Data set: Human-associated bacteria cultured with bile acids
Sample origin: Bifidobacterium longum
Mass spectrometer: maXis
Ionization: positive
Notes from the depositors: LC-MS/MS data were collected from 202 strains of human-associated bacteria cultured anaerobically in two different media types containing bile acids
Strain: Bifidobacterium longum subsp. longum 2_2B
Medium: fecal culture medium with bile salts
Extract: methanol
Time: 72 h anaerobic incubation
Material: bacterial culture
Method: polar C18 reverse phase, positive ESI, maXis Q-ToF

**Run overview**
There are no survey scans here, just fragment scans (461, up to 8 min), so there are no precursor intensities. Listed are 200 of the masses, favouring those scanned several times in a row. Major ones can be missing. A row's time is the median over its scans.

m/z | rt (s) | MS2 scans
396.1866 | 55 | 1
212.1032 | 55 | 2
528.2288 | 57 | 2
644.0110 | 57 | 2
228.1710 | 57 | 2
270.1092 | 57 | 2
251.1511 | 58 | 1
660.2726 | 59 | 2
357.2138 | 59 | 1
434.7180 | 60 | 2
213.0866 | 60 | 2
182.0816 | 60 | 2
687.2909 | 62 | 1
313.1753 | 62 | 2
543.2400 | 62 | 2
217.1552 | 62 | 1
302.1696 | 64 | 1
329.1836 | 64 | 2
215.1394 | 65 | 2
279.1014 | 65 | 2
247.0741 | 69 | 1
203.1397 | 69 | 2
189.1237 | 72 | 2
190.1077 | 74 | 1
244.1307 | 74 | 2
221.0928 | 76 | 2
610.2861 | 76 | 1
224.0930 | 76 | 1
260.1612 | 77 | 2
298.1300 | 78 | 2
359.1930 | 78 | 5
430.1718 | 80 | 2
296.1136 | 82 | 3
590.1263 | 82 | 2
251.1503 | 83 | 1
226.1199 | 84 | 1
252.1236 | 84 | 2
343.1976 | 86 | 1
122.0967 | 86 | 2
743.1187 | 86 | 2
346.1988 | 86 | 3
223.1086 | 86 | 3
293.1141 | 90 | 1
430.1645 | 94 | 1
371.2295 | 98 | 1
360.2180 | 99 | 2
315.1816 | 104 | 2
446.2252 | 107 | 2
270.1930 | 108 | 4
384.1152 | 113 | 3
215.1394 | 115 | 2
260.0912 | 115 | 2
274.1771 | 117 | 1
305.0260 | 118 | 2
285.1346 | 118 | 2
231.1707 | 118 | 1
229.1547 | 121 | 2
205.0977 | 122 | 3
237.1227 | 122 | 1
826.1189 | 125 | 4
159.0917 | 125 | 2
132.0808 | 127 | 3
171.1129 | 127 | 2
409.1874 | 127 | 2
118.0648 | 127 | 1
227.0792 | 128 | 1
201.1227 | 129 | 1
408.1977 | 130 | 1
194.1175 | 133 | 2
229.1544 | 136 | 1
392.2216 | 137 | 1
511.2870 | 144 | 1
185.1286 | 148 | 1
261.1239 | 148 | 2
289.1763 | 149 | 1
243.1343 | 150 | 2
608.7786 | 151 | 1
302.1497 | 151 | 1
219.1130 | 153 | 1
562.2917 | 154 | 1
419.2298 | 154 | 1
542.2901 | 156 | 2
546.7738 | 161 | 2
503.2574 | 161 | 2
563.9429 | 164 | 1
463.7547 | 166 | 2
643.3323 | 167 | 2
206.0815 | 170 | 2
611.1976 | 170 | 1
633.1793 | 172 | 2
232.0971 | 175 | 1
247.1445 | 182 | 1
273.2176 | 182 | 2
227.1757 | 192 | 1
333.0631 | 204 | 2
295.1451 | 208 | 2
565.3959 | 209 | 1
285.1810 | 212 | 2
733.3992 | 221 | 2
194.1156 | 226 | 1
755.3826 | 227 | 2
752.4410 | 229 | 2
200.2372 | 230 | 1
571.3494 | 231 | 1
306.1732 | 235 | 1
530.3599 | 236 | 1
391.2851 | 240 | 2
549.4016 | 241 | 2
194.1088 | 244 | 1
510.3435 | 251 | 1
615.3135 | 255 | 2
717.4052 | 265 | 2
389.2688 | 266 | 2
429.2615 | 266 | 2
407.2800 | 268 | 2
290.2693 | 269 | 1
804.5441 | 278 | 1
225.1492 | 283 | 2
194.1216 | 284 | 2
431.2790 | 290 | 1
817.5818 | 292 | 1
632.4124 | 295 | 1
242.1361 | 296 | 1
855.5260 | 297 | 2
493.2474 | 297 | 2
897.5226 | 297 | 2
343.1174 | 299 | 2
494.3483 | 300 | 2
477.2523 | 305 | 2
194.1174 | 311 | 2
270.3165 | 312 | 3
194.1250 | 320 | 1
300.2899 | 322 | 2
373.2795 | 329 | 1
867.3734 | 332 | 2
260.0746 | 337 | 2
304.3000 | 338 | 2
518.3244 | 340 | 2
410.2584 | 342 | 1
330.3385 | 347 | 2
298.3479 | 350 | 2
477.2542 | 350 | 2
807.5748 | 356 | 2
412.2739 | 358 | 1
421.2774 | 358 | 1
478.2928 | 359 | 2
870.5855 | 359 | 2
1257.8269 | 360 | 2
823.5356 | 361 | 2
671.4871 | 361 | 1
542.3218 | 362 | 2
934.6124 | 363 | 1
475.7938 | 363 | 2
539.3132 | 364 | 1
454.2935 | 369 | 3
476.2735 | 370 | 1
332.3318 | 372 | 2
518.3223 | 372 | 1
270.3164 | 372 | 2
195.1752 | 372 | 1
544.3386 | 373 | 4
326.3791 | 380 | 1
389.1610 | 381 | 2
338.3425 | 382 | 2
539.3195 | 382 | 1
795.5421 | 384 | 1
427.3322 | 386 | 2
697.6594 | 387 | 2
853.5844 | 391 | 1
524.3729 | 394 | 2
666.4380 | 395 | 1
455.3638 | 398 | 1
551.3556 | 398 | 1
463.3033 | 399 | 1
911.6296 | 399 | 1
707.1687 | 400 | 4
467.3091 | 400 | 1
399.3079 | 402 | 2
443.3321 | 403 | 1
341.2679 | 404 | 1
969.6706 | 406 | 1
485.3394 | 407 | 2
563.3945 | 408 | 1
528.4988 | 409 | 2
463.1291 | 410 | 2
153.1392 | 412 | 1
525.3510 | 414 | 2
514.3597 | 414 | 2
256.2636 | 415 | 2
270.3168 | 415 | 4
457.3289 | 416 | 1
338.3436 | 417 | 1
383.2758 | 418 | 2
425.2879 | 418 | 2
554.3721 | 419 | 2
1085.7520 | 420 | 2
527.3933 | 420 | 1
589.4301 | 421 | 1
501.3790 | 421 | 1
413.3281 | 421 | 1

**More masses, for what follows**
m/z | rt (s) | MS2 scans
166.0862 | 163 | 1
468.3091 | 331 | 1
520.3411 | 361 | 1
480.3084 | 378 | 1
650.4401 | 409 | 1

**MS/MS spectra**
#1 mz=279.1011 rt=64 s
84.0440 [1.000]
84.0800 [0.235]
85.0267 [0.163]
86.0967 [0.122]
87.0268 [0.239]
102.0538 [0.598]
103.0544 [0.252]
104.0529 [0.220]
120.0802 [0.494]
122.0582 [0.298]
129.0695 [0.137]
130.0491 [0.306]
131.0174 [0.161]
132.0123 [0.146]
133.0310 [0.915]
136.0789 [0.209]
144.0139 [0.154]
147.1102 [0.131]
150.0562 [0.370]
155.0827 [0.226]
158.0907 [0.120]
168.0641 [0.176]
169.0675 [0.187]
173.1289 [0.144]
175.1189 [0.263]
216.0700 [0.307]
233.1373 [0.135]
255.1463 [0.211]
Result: [M+H]+ of C10H18N2O5S; best candidate, uncertain: gamma-Glutamylmethionine, CSCCC(NC(=O)CCC(N)C(=O)O)C(=O)O. Estimated probability 0.51. Likely class: Carboxylic acids and derivatives.
Ranked candidates for C10H18N2O5S [M+H]+: gamma-Glutamylmethionine, CSCCC(NC(=O)CCC(N)C(=O)O)C(=O)O 51%; not listed 49%
Assigned peaks: 216.0700: C9H14NO3S+; 173.1289: C8H17N2O2+; 169.0675: C9H13OS+; 136.0789: C5H14NOS+; 133.0310: C5H9O2S+; 132.0123: C4H6NO2S+; 130.0491: C5H8NO3+; 129.0695: C10H9+; 120.0802: C8H10N+; 104.0529: C4H10NS+; 87.0268: C4H7S+; 86.0967: C5H12N+; 84.0800: C5H10N+; 84.0440: C4H6NO+

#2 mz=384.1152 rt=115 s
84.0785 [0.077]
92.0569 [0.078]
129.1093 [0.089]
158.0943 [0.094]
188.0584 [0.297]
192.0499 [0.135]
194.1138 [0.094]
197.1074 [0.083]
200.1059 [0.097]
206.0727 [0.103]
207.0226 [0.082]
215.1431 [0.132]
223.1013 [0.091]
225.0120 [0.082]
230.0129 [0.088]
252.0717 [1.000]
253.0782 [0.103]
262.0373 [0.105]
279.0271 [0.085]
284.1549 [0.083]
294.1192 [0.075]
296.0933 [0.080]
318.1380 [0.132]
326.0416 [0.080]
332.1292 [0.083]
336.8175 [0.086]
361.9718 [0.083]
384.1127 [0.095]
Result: [M+H]+ of C14H17N5O8, probably S-N6-succinyladenosine, O=C(O)CC(Nc1ncnc2c1ncn2C1OC(CO)C(O)C1O)C(=O)O. Estimated probability 0.79.
Ranked candidates for C14H17N5O8 [M+H]+: S-N6-succinyladenosine, O=C(O)CC(Nc1ncnc2c1ncn2C1OC(CO)C(O)C1O)C(=O)O 79%; not listed 21%
Assigned peaks: 384.1127: C14H18N5O8+ (precursor); 294.1192: C12H16N5O4+; 253.0782: C6H13N4O7+; 197.1074: C13H13N2+; 192.0499: C6H10NO6+; 188.0584: C10H8N2O2+•

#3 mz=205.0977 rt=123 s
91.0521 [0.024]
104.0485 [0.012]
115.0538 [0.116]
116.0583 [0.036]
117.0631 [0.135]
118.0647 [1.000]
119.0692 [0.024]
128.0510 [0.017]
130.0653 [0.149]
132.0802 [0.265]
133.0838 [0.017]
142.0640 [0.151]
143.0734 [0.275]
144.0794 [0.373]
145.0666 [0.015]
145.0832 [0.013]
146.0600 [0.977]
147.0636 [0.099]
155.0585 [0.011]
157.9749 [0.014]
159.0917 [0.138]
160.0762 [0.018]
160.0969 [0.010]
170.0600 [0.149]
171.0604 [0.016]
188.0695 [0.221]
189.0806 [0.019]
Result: C11H12N2O2, seen as [M+H]+. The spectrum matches Tryptophan, NC(Cc1c[nH]c2ccccc12)C(=O)O (MSI level 2). Class: Indoles and derivatives.
Assigned peaks: 188.0695: C11H10NO2+; 170.0600: C11H8NO+; 159.0917: C10H11N2+ tryptophan immonium; 146.0600: C9H8NO+; 143.0734: C10H9N+•; 132.0802: C9H10N+ (*Cc1c[nH]c2ccccc12); 130.0653: C9H8N+ indolylmethyl (quinolinium); 118.0647: C8H8N+ (*c1c[nH]c2ccccc12); 115.0538: C9H7+

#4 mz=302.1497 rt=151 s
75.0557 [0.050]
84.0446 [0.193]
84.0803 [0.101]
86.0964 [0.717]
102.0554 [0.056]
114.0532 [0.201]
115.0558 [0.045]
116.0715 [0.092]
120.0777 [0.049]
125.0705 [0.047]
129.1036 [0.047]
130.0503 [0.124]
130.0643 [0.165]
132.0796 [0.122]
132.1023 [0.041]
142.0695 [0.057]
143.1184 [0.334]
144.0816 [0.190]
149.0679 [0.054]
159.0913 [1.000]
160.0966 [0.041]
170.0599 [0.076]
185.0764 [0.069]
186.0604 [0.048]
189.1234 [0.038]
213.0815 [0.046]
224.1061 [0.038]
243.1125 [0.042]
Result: Likely trp-pro, NC(Cc1c[nH]c2ccccc12)C(=O)N1CCCC1C(=O)O or a close isomer (C16H19N3O3, [M+H]+). Estimated probability 0.75. Likely class: Carboxylic acids and derivatives.
Assigned peaks: 243.1125: C14H15N2O2+; 170.0599: C11H8NO+; 159.0913: C10H11N2+; 144.0816: C10H10N+; 143.1184: C7H15N2O+; 132.1023: C6H14NO2+; 130.0643: C9H8N+; 130.0503: C5H8NO3+; 125.0705: C6H9N2O+; 116.0715: C5H10NO2+; 102.0554: C4H8NO2+; 86.0964: C5H12N+; 84.0803: C5H10N+; 84.0446: C4H6NO+; 75.0557: C2H7N2O+

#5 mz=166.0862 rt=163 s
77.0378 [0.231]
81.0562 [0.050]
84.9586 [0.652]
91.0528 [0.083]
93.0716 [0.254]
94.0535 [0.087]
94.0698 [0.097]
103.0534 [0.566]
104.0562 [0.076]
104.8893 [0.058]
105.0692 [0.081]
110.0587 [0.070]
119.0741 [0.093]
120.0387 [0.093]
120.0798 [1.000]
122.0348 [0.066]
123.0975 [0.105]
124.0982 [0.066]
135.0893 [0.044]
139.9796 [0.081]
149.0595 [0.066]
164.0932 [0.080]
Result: Tentatively Phenylalanine, NC(Cc1ccccc1)C(=O)O or a related isomer (C9H11NO2, [M+H]+). Estimated probability 0.67.
Ranked candidates for C9H11NO2 [M+H]+: Phenylalanine, NC(Cc1ccccc1)C(=O)O 42%; not listed 58%
Assigned peaks: 149.0595: C9H9O2+; 120.0798: C8H10N+; 105.0692: C8H9+; 103.0534: C8H7+; 77.0378: C6H5+

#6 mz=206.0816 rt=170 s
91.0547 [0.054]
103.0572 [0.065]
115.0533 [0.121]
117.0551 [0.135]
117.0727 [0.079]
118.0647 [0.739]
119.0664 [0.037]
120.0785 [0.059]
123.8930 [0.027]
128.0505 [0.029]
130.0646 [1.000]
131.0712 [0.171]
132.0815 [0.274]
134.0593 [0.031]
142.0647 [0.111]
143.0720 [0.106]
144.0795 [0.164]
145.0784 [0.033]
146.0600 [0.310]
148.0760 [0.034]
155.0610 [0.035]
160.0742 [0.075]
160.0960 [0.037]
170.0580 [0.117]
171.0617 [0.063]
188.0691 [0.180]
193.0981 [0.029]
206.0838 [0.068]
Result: Indolelactic acid, C11H11NO3, [M+H]+, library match (level 2). SMILES O=C(O)C(O)Cc1c[nH]c2ccccc12. Class: Organoheterocyclic compounds > Indoles and derivatives.
Assigned peaks: 146.0600: C9H8NO+; 143.0720: C10H9N+•; 142.0647: C10H8N+; 132.0815: C9H10N+ (*Cc1c[nH]c2ccccc12); 130.0646: C9H8N+ indolylmethyl (quinolinium); 118.0647: C8H8N+ (*c1c[nH]c2ccccc12); 117.0551: C5H9O3+; 115.0533: C9H7+; 91.0547: C7H7+

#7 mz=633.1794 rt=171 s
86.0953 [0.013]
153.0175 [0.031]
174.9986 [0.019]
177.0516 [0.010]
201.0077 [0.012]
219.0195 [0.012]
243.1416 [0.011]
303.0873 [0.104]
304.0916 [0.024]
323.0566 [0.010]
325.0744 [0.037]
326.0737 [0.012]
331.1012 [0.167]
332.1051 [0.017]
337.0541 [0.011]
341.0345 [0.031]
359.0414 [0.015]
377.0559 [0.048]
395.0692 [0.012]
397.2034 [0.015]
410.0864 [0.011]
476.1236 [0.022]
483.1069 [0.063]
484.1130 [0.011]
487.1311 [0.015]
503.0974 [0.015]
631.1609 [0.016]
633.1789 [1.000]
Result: Likely Hesperidin, COc1ccc(C2CC(=O)c3c(O)cc(OC4OC(COC5OC(C)C(O)C(O)C5O)C(O)C(O)C4O)cc3O2)cc1O or a close isomer (C28H34O15, [M+Na]+). Estimated probability 0.87. Likely class: Flavonoids.
Ranked candidates for C28H34O15 [M+Na]+: Hesperidin, COc1ccc(C2CC(=O)c3c(O)cc(OC4OC(COC5OC(C)C(O)C(O)C5O)C(O)C(O)C4O)cc3O2)cc1O 30%; Neohesperidin, COc1ccc(C2CC(=O)c3c(O)cc(OC4OC(CO)C(O)C(O)C4OC4OC(C)C(O)C(O)C4O)cc3O2)cc1O 10%; COc1cc(C2CC(=O)c3c(O)cc(OC4OC(CO)C(O)C(O)C4OC4OC(C)C(O)C(O)C4O)cc3O2)ccc1O 4%; not listed 56%
Assigned peaks: 633.1789: C28H34NaO15+ (precursor); 325.0744: C9H18NaO11+; 303.0873: C16H15O6+; 177.0516: C8H10NaO3+; 153.0175: C7H5O4+

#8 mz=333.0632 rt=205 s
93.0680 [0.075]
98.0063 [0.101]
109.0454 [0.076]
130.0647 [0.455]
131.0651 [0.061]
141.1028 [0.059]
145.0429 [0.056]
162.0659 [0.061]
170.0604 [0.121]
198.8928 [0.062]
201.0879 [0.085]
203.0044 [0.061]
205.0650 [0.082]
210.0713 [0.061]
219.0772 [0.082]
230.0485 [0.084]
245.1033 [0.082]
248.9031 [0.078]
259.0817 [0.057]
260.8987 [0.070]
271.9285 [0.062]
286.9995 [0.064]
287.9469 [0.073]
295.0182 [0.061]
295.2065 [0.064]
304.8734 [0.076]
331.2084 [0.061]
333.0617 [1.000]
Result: Tentatively Sulfadimethoxine, COc1cc(NS(=O)(=O)c2ccc(N)cc2)nc(OC)n1 or a related isomer (C12H14N4O4S, [M+Na]+). This ion alone may not settle the call. Estimated probability 0.67.
Assigned peaks: 333.0617: C12H14N4NaO4S+ (precursor); 245.1033: C12H13N4O2+; 230.0485: C9H12NO4S+; 219.0772: C11H11N2O3+; 162.0659: C8H8N3O+; 145.0429: C5H9N2OS+; 130.0647: C9H8N+; 98.0063: C4H4NS+

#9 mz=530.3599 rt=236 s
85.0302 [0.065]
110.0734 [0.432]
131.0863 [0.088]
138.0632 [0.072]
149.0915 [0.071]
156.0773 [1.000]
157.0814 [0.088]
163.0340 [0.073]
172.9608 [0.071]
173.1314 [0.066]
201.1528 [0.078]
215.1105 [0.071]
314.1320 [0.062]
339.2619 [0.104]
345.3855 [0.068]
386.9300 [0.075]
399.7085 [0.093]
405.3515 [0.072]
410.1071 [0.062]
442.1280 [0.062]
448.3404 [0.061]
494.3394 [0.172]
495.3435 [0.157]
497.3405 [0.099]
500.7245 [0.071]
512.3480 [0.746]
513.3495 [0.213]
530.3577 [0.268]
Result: Tentatively His-DCA, CC(CCC(=O)NC(Cc1cnc[nH]1)C(=O)O)C1CCC2C3CCC4CC(O)CCC4(C)C3CC(O)C12C or a related isomer (C30H47N3O5, [M+H]+). Estimated probability 0.68. Likely class: Steroids and steroid derivatives.
Assigned peaks: 530.3577: C30H48N3O5+ (precursor); 512.3480: C30H46N3O4+; 495.3435: C30H45N3O3+•; 494.3394: C30H44N3O3+; 448.3404: C27H46NO4+; 173.1314: C13H17+; 163.0340: C4H7N2O5+; 156.0773: C6H10N3O2+; 149.0915: C5H13N2O3+; 131.0863: C10H11+

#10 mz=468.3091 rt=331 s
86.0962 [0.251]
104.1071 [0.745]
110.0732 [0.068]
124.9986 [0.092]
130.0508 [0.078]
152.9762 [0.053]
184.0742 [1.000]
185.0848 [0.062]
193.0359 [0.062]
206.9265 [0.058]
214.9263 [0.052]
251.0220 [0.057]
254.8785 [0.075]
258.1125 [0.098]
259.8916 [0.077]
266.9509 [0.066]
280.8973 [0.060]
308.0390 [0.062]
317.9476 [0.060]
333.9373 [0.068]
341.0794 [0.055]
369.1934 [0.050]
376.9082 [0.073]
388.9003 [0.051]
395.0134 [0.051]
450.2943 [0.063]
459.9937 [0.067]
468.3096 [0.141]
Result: lysophosphatidylcholine; LPC 14:0; C22H46NO7P; [M+H]+. The spectrum gives chain length, not branching or attachment site.
Assigned peaks: 468.3096: C22H47NO7P+ (precursor); 184.0742: C5H15NO4P+; 130.0508: C5H8NO3+; 104.1071: C5H14NO+; 86.0962: C5H12N+

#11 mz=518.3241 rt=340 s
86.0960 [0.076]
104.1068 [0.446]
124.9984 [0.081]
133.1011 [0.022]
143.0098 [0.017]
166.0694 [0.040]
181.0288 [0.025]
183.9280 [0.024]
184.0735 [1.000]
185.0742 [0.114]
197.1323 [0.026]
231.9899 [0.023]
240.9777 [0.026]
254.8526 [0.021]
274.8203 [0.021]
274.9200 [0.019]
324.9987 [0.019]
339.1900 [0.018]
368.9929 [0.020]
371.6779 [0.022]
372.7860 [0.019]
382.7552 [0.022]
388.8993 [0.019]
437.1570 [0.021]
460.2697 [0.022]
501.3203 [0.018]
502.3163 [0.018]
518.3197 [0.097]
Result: Lipid: LPC 18:3 (C26H48NO7P, [M+H]+). Double-bond position and branching are not determined.
Assigned peaks: 518.3197: C26H49NO7P+ (precursor); 184.0735: C5H15NO4P+; 104.1068: C5H14NO+; 86.0960: C5H12N+

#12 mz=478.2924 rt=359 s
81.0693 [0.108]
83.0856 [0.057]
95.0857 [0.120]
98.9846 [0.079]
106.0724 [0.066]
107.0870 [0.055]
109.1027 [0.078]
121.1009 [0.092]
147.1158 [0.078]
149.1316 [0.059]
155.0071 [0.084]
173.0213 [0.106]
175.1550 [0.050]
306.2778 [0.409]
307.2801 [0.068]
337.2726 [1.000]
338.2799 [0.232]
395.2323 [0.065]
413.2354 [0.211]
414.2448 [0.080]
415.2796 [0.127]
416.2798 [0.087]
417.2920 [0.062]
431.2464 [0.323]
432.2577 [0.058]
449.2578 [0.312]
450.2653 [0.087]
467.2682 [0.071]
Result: Fragments are those of a lysophosphatidylethanolamine. Mass fits LPE 18:2, C23H44NO7P, as [M+H]+. Double-bond position and branching are not determined.
Assigned peaks: 395.2323: C22H36O4P+; 338.2799: C17H41NO3P+; 337.2726: C21H37O3+; 306.2778: C20H36NO+; 173.0213: C3H10O6P+; 149.1316: C11H17+; 121.1009: C9H13+; 98.9846: H4O4P+; 95.0857: C7H11+; 83.0856: C6H11+; 81.0693: C6H9+

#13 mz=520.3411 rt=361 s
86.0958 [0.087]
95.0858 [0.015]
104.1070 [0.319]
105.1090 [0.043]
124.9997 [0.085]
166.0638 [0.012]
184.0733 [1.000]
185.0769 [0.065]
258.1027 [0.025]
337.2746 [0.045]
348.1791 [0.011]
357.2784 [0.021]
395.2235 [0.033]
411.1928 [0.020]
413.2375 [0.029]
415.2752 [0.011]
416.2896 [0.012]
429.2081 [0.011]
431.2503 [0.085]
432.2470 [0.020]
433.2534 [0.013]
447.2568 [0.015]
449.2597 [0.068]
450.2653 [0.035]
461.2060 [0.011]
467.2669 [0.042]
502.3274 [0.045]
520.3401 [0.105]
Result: Fragments are those of a lysophosphatidylcholine. Mass fits LPC 18:2, C26H50NO7P, as [M+H]+.
Assigned peaks: 520.3401: C26H51NO7P+ (precursor); 502.3274: C26H49NO6P+; 337.2746: C21H37O3+; 184.0733: C5H15NO4P+; 124.9997: C2H6O4P+; 104.1070: C5H14NO+; 86.0958: C5H12N+

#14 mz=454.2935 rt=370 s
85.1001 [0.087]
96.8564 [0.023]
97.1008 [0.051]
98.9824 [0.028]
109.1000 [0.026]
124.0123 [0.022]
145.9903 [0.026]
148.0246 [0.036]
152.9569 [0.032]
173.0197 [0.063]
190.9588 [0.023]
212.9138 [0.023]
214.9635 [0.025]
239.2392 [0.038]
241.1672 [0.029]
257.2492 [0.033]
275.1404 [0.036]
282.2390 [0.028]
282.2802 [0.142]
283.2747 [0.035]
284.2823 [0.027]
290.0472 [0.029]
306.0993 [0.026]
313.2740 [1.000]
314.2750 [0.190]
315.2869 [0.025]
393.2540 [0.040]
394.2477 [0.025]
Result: lysophosphatidylethanolamine; LPE 16:0; C21H44NO7P; [M+H]+.
Assigned peaks: 313.2740: C19H37O3+; 282.2802: C18H36NO+; 97.1008: C7H13+

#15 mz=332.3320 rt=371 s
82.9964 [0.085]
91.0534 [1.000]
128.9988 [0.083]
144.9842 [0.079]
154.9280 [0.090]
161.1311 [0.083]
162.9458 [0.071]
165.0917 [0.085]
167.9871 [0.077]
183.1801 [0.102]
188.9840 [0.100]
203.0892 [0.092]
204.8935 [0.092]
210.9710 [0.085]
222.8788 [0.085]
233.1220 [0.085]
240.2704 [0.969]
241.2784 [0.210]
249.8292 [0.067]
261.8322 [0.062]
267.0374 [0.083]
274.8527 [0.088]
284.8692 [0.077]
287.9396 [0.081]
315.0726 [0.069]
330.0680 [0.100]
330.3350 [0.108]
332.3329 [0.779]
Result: Tentatively Benzyl-dimethyl-tetradecylammonium, CCCCCCCCCCCCCC[N+](C)(C)Cc1ccccc1 or a related isomer (C23H42N, [M]+).

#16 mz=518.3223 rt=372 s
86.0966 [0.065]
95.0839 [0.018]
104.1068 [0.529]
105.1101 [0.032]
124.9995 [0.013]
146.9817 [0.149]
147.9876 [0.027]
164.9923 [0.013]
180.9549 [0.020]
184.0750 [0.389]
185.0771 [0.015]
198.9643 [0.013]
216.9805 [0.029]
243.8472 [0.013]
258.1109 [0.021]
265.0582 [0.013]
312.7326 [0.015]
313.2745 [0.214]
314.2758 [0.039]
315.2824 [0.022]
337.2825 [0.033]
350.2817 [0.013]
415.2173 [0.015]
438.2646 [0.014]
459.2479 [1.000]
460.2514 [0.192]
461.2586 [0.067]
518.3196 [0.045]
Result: C24H50NO7P, [M+Na]+: LPC 16:0 or an isomer (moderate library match). Belongs to lysophosphatidylcholine.
Assigned peaks: 518.3196: C24H50NNaO7P+ (precursor); 459.2479: C21H41NaO7P+; 313.2745: C19H37O3+; 146.9817: C2H5NaO4P+; 104.1068: C5H14NO+; 86.0966: C5H12N+

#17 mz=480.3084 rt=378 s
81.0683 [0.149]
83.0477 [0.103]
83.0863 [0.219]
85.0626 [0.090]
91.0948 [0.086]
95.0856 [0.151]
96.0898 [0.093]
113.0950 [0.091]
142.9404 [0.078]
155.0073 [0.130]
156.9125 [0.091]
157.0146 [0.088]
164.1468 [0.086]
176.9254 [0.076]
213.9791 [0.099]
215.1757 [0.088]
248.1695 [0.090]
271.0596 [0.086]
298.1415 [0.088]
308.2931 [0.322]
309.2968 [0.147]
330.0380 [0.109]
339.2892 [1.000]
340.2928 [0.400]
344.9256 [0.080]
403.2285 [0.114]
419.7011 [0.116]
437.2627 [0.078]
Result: Likely the lipid LPE 18:1 (C23H46NO7P, [M+H]+). Estimated probability 0.71.
Assigned peaks: 339.2892: C21H39O3+; 308.2931: C20H38NO+; 298.1415: C11H25NO6P+; 95.0856: C7H11+; 83.0863: C6H11+

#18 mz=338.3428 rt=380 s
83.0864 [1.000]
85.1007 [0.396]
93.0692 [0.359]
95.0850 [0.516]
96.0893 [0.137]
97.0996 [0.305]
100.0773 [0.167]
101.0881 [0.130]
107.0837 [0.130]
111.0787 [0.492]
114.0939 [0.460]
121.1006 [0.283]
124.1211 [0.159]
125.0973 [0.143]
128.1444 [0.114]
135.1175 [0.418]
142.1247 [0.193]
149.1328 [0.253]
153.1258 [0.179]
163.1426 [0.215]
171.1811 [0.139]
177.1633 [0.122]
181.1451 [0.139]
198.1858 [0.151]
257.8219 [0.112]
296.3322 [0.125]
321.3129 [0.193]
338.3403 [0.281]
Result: Tentatively the lipid FA 22:1 amide (C22H43NO, [M+H]+).

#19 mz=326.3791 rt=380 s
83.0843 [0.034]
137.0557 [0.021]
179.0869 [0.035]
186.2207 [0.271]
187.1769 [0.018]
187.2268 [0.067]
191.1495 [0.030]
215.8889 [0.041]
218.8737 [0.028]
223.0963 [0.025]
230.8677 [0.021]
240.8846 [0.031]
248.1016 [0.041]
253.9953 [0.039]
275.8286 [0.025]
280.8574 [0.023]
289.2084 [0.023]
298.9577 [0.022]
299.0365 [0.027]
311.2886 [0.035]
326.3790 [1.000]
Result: Tentatively Didecyl-dimethylammonium, CCCCCCCCCC[N+](C)(C)CCCCCCCCCC or a related isomer (C22H48N, [M]+).

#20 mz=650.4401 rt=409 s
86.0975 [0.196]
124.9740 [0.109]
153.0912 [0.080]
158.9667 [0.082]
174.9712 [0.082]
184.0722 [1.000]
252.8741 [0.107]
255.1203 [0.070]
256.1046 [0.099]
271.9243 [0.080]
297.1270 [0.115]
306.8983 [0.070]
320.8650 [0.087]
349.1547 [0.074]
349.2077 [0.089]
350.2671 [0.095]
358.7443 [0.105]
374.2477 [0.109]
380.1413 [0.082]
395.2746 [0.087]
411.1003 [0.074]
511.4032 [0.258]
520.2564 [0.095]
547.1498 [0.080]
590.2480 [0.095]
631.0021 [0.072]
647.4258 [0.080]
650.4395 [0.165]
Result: Likely the lipid PC 25:1;O (C33H64NO9P, [M+H]+).

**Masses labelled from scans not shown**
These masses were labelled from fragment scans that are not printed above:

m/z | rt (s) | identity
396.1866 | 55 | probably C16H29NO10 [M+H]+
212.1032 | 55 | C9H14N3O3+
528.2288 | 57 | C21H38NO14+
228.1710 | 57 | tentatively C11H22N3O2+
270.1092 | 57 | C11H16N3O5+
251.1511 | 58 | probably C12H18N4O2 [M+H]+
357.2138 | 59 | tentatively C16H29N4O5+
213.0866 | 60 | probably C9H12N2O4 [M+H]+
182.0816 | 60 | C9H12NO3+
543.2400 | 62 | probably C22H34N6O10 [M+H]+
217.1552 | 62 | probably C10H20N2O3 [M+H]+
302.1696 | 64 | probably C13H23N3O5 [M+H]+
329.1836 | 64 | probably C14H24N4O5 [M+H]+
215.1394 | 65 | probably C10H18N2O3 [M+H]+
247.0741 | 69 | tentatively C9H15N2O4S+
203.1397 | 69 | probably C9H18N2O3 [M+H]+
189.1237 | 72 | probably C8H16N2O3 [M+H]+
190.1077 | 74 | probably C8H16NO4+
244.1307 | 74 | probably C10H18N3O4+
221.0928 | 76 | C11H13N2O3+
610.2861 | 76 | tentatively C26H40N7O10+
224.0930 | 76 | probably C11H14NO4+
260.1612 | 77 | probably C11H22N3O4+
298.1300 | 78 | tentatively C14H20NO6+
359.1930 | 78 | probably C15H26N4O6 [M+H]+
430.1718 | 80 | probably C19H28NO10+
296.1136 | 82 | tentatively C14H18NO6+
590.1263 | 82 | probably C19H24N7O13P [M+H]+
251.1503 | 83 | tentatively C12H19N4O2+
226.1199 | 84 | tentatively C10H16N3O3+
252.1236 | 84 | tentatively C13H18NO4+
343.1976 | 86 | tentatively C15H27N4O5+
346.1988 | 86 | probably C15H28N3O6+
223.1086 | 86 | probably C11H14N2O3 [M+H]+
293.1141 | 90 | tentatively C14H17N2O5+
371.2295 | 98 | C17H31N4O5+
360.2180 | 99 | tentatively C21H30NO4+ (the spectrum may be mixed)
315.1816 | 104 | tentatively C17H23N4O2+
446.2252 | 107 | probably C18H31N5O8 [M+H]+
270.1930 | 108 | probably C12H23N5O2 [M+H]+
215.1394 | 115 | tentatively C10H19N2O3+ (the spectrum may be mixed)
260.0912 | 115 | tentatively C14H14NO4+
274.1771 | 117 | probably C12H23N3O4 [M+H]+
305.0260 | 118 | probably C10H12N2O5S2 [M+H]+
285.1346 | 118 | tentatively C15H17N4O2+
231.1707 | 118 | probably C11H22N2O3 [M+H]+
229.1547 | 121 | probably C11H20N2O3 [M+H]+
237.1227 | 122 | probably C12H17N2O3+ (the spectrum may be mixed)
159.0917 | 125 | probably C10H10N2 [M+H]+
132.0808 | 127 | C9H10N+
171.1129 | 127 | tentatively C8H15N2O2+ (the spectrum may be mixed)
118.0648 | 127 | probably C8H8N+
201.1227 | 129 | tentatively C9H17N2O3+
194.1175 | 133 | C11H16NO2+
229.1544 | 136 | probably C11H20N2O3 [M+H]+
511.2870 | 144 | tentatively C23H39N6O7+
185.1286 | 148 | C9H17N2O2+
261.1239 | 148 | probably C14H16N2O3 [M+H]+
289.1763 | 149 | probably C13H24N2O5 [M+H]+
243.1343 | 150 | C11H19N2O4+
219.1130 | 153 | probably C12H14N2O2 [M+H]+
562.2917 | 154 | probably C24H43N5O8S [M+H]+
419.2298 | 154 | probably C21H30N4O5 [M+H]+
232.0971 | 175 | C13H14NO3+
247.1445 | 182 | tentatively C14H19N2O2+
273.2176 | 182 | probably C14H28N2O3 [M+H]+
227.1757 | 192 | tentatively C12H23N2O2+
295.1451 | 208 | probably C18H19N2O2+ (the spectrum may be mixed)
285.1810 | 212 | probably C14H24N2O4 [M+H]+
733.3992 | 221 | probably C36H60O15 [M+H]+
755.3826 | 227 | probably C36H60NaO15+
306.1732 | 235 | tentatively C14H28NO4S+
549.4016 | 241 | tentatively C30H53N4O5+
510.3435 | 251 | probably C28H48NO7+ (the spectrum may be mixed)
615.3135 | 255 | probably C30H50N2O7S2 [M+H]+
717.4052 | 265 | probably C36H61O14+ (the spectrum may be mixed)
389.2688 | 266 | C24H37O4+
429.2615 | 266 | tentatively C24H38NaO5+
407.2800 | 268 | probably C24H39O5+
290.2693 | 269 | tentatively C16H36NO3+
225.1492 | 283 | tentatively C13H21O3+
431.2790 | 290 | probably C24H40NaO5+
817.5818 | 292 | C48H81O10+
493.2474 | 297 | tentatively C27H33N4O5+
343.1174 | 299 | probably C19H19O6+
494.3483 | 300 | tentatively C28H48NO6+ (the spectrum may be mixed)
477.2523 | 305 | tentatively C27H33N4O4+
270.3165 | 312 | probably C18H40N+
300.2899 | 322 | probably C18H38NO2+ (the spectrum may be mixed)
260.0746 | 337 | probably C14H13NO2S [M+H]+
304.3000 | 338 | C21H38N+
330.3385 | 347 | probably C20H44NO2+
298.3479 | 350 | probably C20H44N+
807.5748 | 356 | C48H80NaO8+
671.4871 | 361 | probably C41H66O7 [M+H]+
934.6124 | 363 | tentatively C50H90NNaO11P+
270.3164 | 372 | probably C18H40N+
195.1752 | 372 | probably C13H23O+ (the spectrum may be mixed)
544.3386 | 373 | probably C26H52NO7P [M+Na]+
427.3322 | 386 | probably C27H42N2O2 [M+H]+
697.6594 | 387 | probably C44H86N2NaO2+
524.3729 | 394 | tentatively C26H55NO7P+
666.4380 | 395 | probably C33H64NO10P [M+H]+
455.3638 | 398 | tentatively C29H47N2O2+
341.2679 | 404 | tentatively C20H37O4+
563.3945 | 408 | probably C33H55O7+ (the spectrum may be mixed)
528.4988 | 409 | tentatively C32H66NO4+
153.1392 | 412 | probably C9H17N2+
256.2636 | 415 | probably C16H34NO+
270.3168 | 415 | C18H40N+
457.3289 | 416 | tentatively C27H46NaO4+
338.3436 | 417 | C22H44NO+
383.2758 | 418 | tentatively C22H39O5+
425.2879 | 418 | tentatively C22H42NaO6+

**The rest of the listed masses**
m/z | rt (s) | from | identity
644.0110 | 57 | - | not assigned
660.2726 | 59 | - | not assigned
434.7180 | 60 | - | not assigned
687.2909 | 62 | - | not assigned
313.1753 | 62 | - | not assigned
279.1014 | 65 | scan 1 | tentatively gamma-Glutamylmethionine, C10H18N2O5S [M+H]+
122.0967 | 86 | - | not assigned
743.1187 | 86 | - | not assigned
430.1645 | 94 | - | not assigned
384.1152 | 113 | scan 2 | likely S-N6-succinyladenosine, C14H17N5O8 [M+H]+
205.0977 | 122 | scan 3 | putatively Tryptophan, C11H12N2O2 [M+H]+
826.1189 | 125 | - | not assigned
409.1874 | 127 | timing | probably [2M+H]+ of the molecule that gives 205.0977 (putatively Tryptophan)
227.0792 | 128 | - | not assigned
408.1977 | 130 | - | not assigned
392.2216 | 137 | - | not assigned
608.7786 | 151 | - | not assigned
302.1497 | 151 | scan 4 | likely trp-pro or an isomer, C16H19N3O3 [M+H]+
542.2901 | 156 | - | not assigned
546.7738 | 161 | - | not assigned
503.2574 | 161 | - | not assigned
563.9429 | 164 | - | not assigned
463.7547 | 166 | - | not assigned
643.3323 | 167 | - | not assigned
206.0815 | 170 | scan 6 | putatively Indolelactic acid, C11H11NO3 [M+H]+
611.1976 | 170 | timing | probably [M+H]+ of the molecule that gives 633.1793 (likely Hesperidin or an isomer)
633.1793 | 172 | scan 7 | likely Hesperidin or an isomer, C28H34O15 [M+Na]+
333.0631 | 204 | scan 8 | tentatively Sulfadimethoxine or an isomer, C12H14N4O4S [M+Na]+, often an added standard
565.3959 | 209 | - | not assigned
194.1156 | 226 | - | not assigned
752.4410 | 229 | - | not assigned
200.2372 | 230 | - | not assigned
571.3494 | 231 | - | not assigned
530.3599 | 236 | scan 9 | tentatively His-DCA or an isomer, C30H47N3O5 [M+H]+
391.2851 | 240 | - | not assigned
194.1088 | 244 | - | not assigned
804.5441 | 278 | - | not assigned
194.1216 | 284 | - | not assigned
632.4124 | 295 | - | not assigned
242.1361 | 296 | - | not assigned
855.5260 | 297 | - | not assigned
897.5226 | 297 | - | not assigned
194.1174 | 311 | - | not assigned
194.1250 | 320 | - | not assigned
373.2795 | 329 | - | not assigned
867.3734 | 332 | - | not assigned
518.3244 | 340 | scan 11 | LPC 18:3, C26H48NO7P [M+H]+
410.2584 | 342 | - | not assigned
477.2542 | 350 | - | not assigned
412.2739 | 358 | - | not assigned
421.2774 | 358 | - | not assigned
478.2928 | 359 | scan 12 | LPE 18:2, C23H44NO7P [M+H]+
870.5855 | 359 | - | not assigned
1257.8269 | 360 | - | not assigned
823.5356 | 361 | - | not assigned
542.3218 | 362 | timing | probably [M+Na]+ of the molecule that gives 520.3411 (LPC 18:2)
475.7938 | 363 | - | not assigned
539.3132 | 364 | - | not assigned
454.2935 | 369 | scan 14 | LPE 16:0, C21H44NO7P [M+H]+
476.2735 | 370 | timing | probably [M+Na]+ of the molecule that gives 454.2935 (LPE 16:0)
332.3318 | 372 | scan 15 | tentatively Benzyl-dimethyl-tetradecylammonium or an isomer, C23H42N [M]+, usually a lab contaminant
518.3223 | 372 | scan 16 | tentatively LPC 16:0 or an isomer, C24H50NO7P [M+Na]+
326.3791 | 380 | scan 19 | tentatively Didecyl-dimethylammonium or an isomer, C22H48N [M]+, usually a lab contaminant
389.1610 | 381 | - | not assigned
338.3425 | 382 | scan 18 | tentatively FA 22:1 amide, C22H43NO [M+H]+, usually a lab contaminant
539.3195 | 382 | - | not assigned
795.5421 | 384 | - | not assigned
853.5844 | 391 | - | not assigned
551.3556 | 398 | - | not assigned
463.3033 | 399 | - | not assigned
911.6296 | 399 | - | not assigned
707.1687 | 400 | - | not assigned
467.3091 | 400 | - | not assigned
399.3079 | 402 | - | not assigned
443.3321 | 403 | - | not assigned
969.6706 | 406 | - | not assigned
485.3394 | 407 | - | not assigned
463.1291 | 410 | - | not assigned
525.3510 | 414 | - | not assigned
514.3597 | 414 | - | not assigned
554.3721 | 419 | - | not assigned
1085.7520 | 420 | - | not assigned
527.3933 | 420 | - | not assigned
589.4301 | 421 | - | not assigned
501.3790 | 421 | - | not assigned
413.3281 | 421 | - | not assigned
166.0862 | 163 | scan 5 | tentatively Phenylalanine or an isomer, C9H11NO2 [M+H]+
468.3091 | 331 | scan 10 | LPC 14:0, C22H46NO7P [M+H]+
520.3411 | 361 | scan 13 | LPC 18:2, C26H50NO7P [M+H]+
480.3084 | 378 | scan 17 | likely LPE 18:1, C23H46NO7P [M+H]+
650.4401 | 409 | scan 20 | likely PC 25:1;O, C33H64NO9P [M+H]+

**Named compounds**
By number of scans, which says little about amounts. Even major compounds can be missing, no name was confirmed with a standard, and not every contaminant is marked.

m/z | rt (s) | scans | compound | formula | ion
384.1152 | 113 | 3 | likely S-N6-succinyladenosine | C14H17N5O8 | [M+H]+
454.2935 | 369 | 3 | LPE 16:0 | C21H44NO7P | [M+H]+
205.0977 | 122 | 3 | putatively Tryptophan | C11H12N2O2 | [M+H]+
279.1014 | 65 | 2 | tentatively gamma-Glutamylmethionine | C10H18N2O5S | [M+H]+
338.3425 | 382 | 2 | tentatively FA 22:1 amide, usually a lab contaminant | C22H43NO | [M+H]+
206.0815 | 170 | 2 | putatively Indolelactic acid | C11H11NO3 | [M+H]+
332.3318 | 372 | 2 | tentatively Benzyl-dimethyl-tetradecylammonium or an isomer, usually a lab contaminant | C23H42N | [M]+
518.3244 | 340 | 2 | LPC 18:3 | C26H48NO7P | [M+H]+
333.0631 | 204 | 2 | tentatively Sulfadimethoxine or an isomer, often an added standard | C12H14N4O4S | [M+Na]+
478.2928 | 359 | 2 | LPE 18:2 | C23H44NO7P | [M+H]+
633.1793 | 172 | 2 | likely Hesperidin or an isomer | C28H34O15 | [M+Na]+
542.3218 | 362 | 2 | LPC 18:2 | C26H50NO7P | probably [M+Na]+
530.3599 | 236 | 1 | tentatively His-DCA or an isomer | C30H47N3O5 | [M+H]+
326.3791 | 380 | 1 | tentatively Didecyl-dimethylammonium or an isomer, usually a lab contaminant | C22H48N | [M]+
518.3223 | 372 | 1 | tentatively LPC 16:0 or an isomer | C24H50NO7P | [M+Na]+
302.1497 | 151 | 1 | likely trp-pro or an isomer | C16H19N3O3 | [M+H]+
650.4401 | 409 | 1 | likely PC 25:1;O | C33H64NO9P | [M+H]+
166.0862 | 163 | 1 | tentatively Phenylalanine or an isomer | C9H11NO2 | [M+H]+
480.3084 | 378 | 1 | likely LPE 18:1 | C23H46NO7P | [M+H]+
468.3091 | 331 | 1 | LPC 14:0 | C22H46NO7P | [M+H]+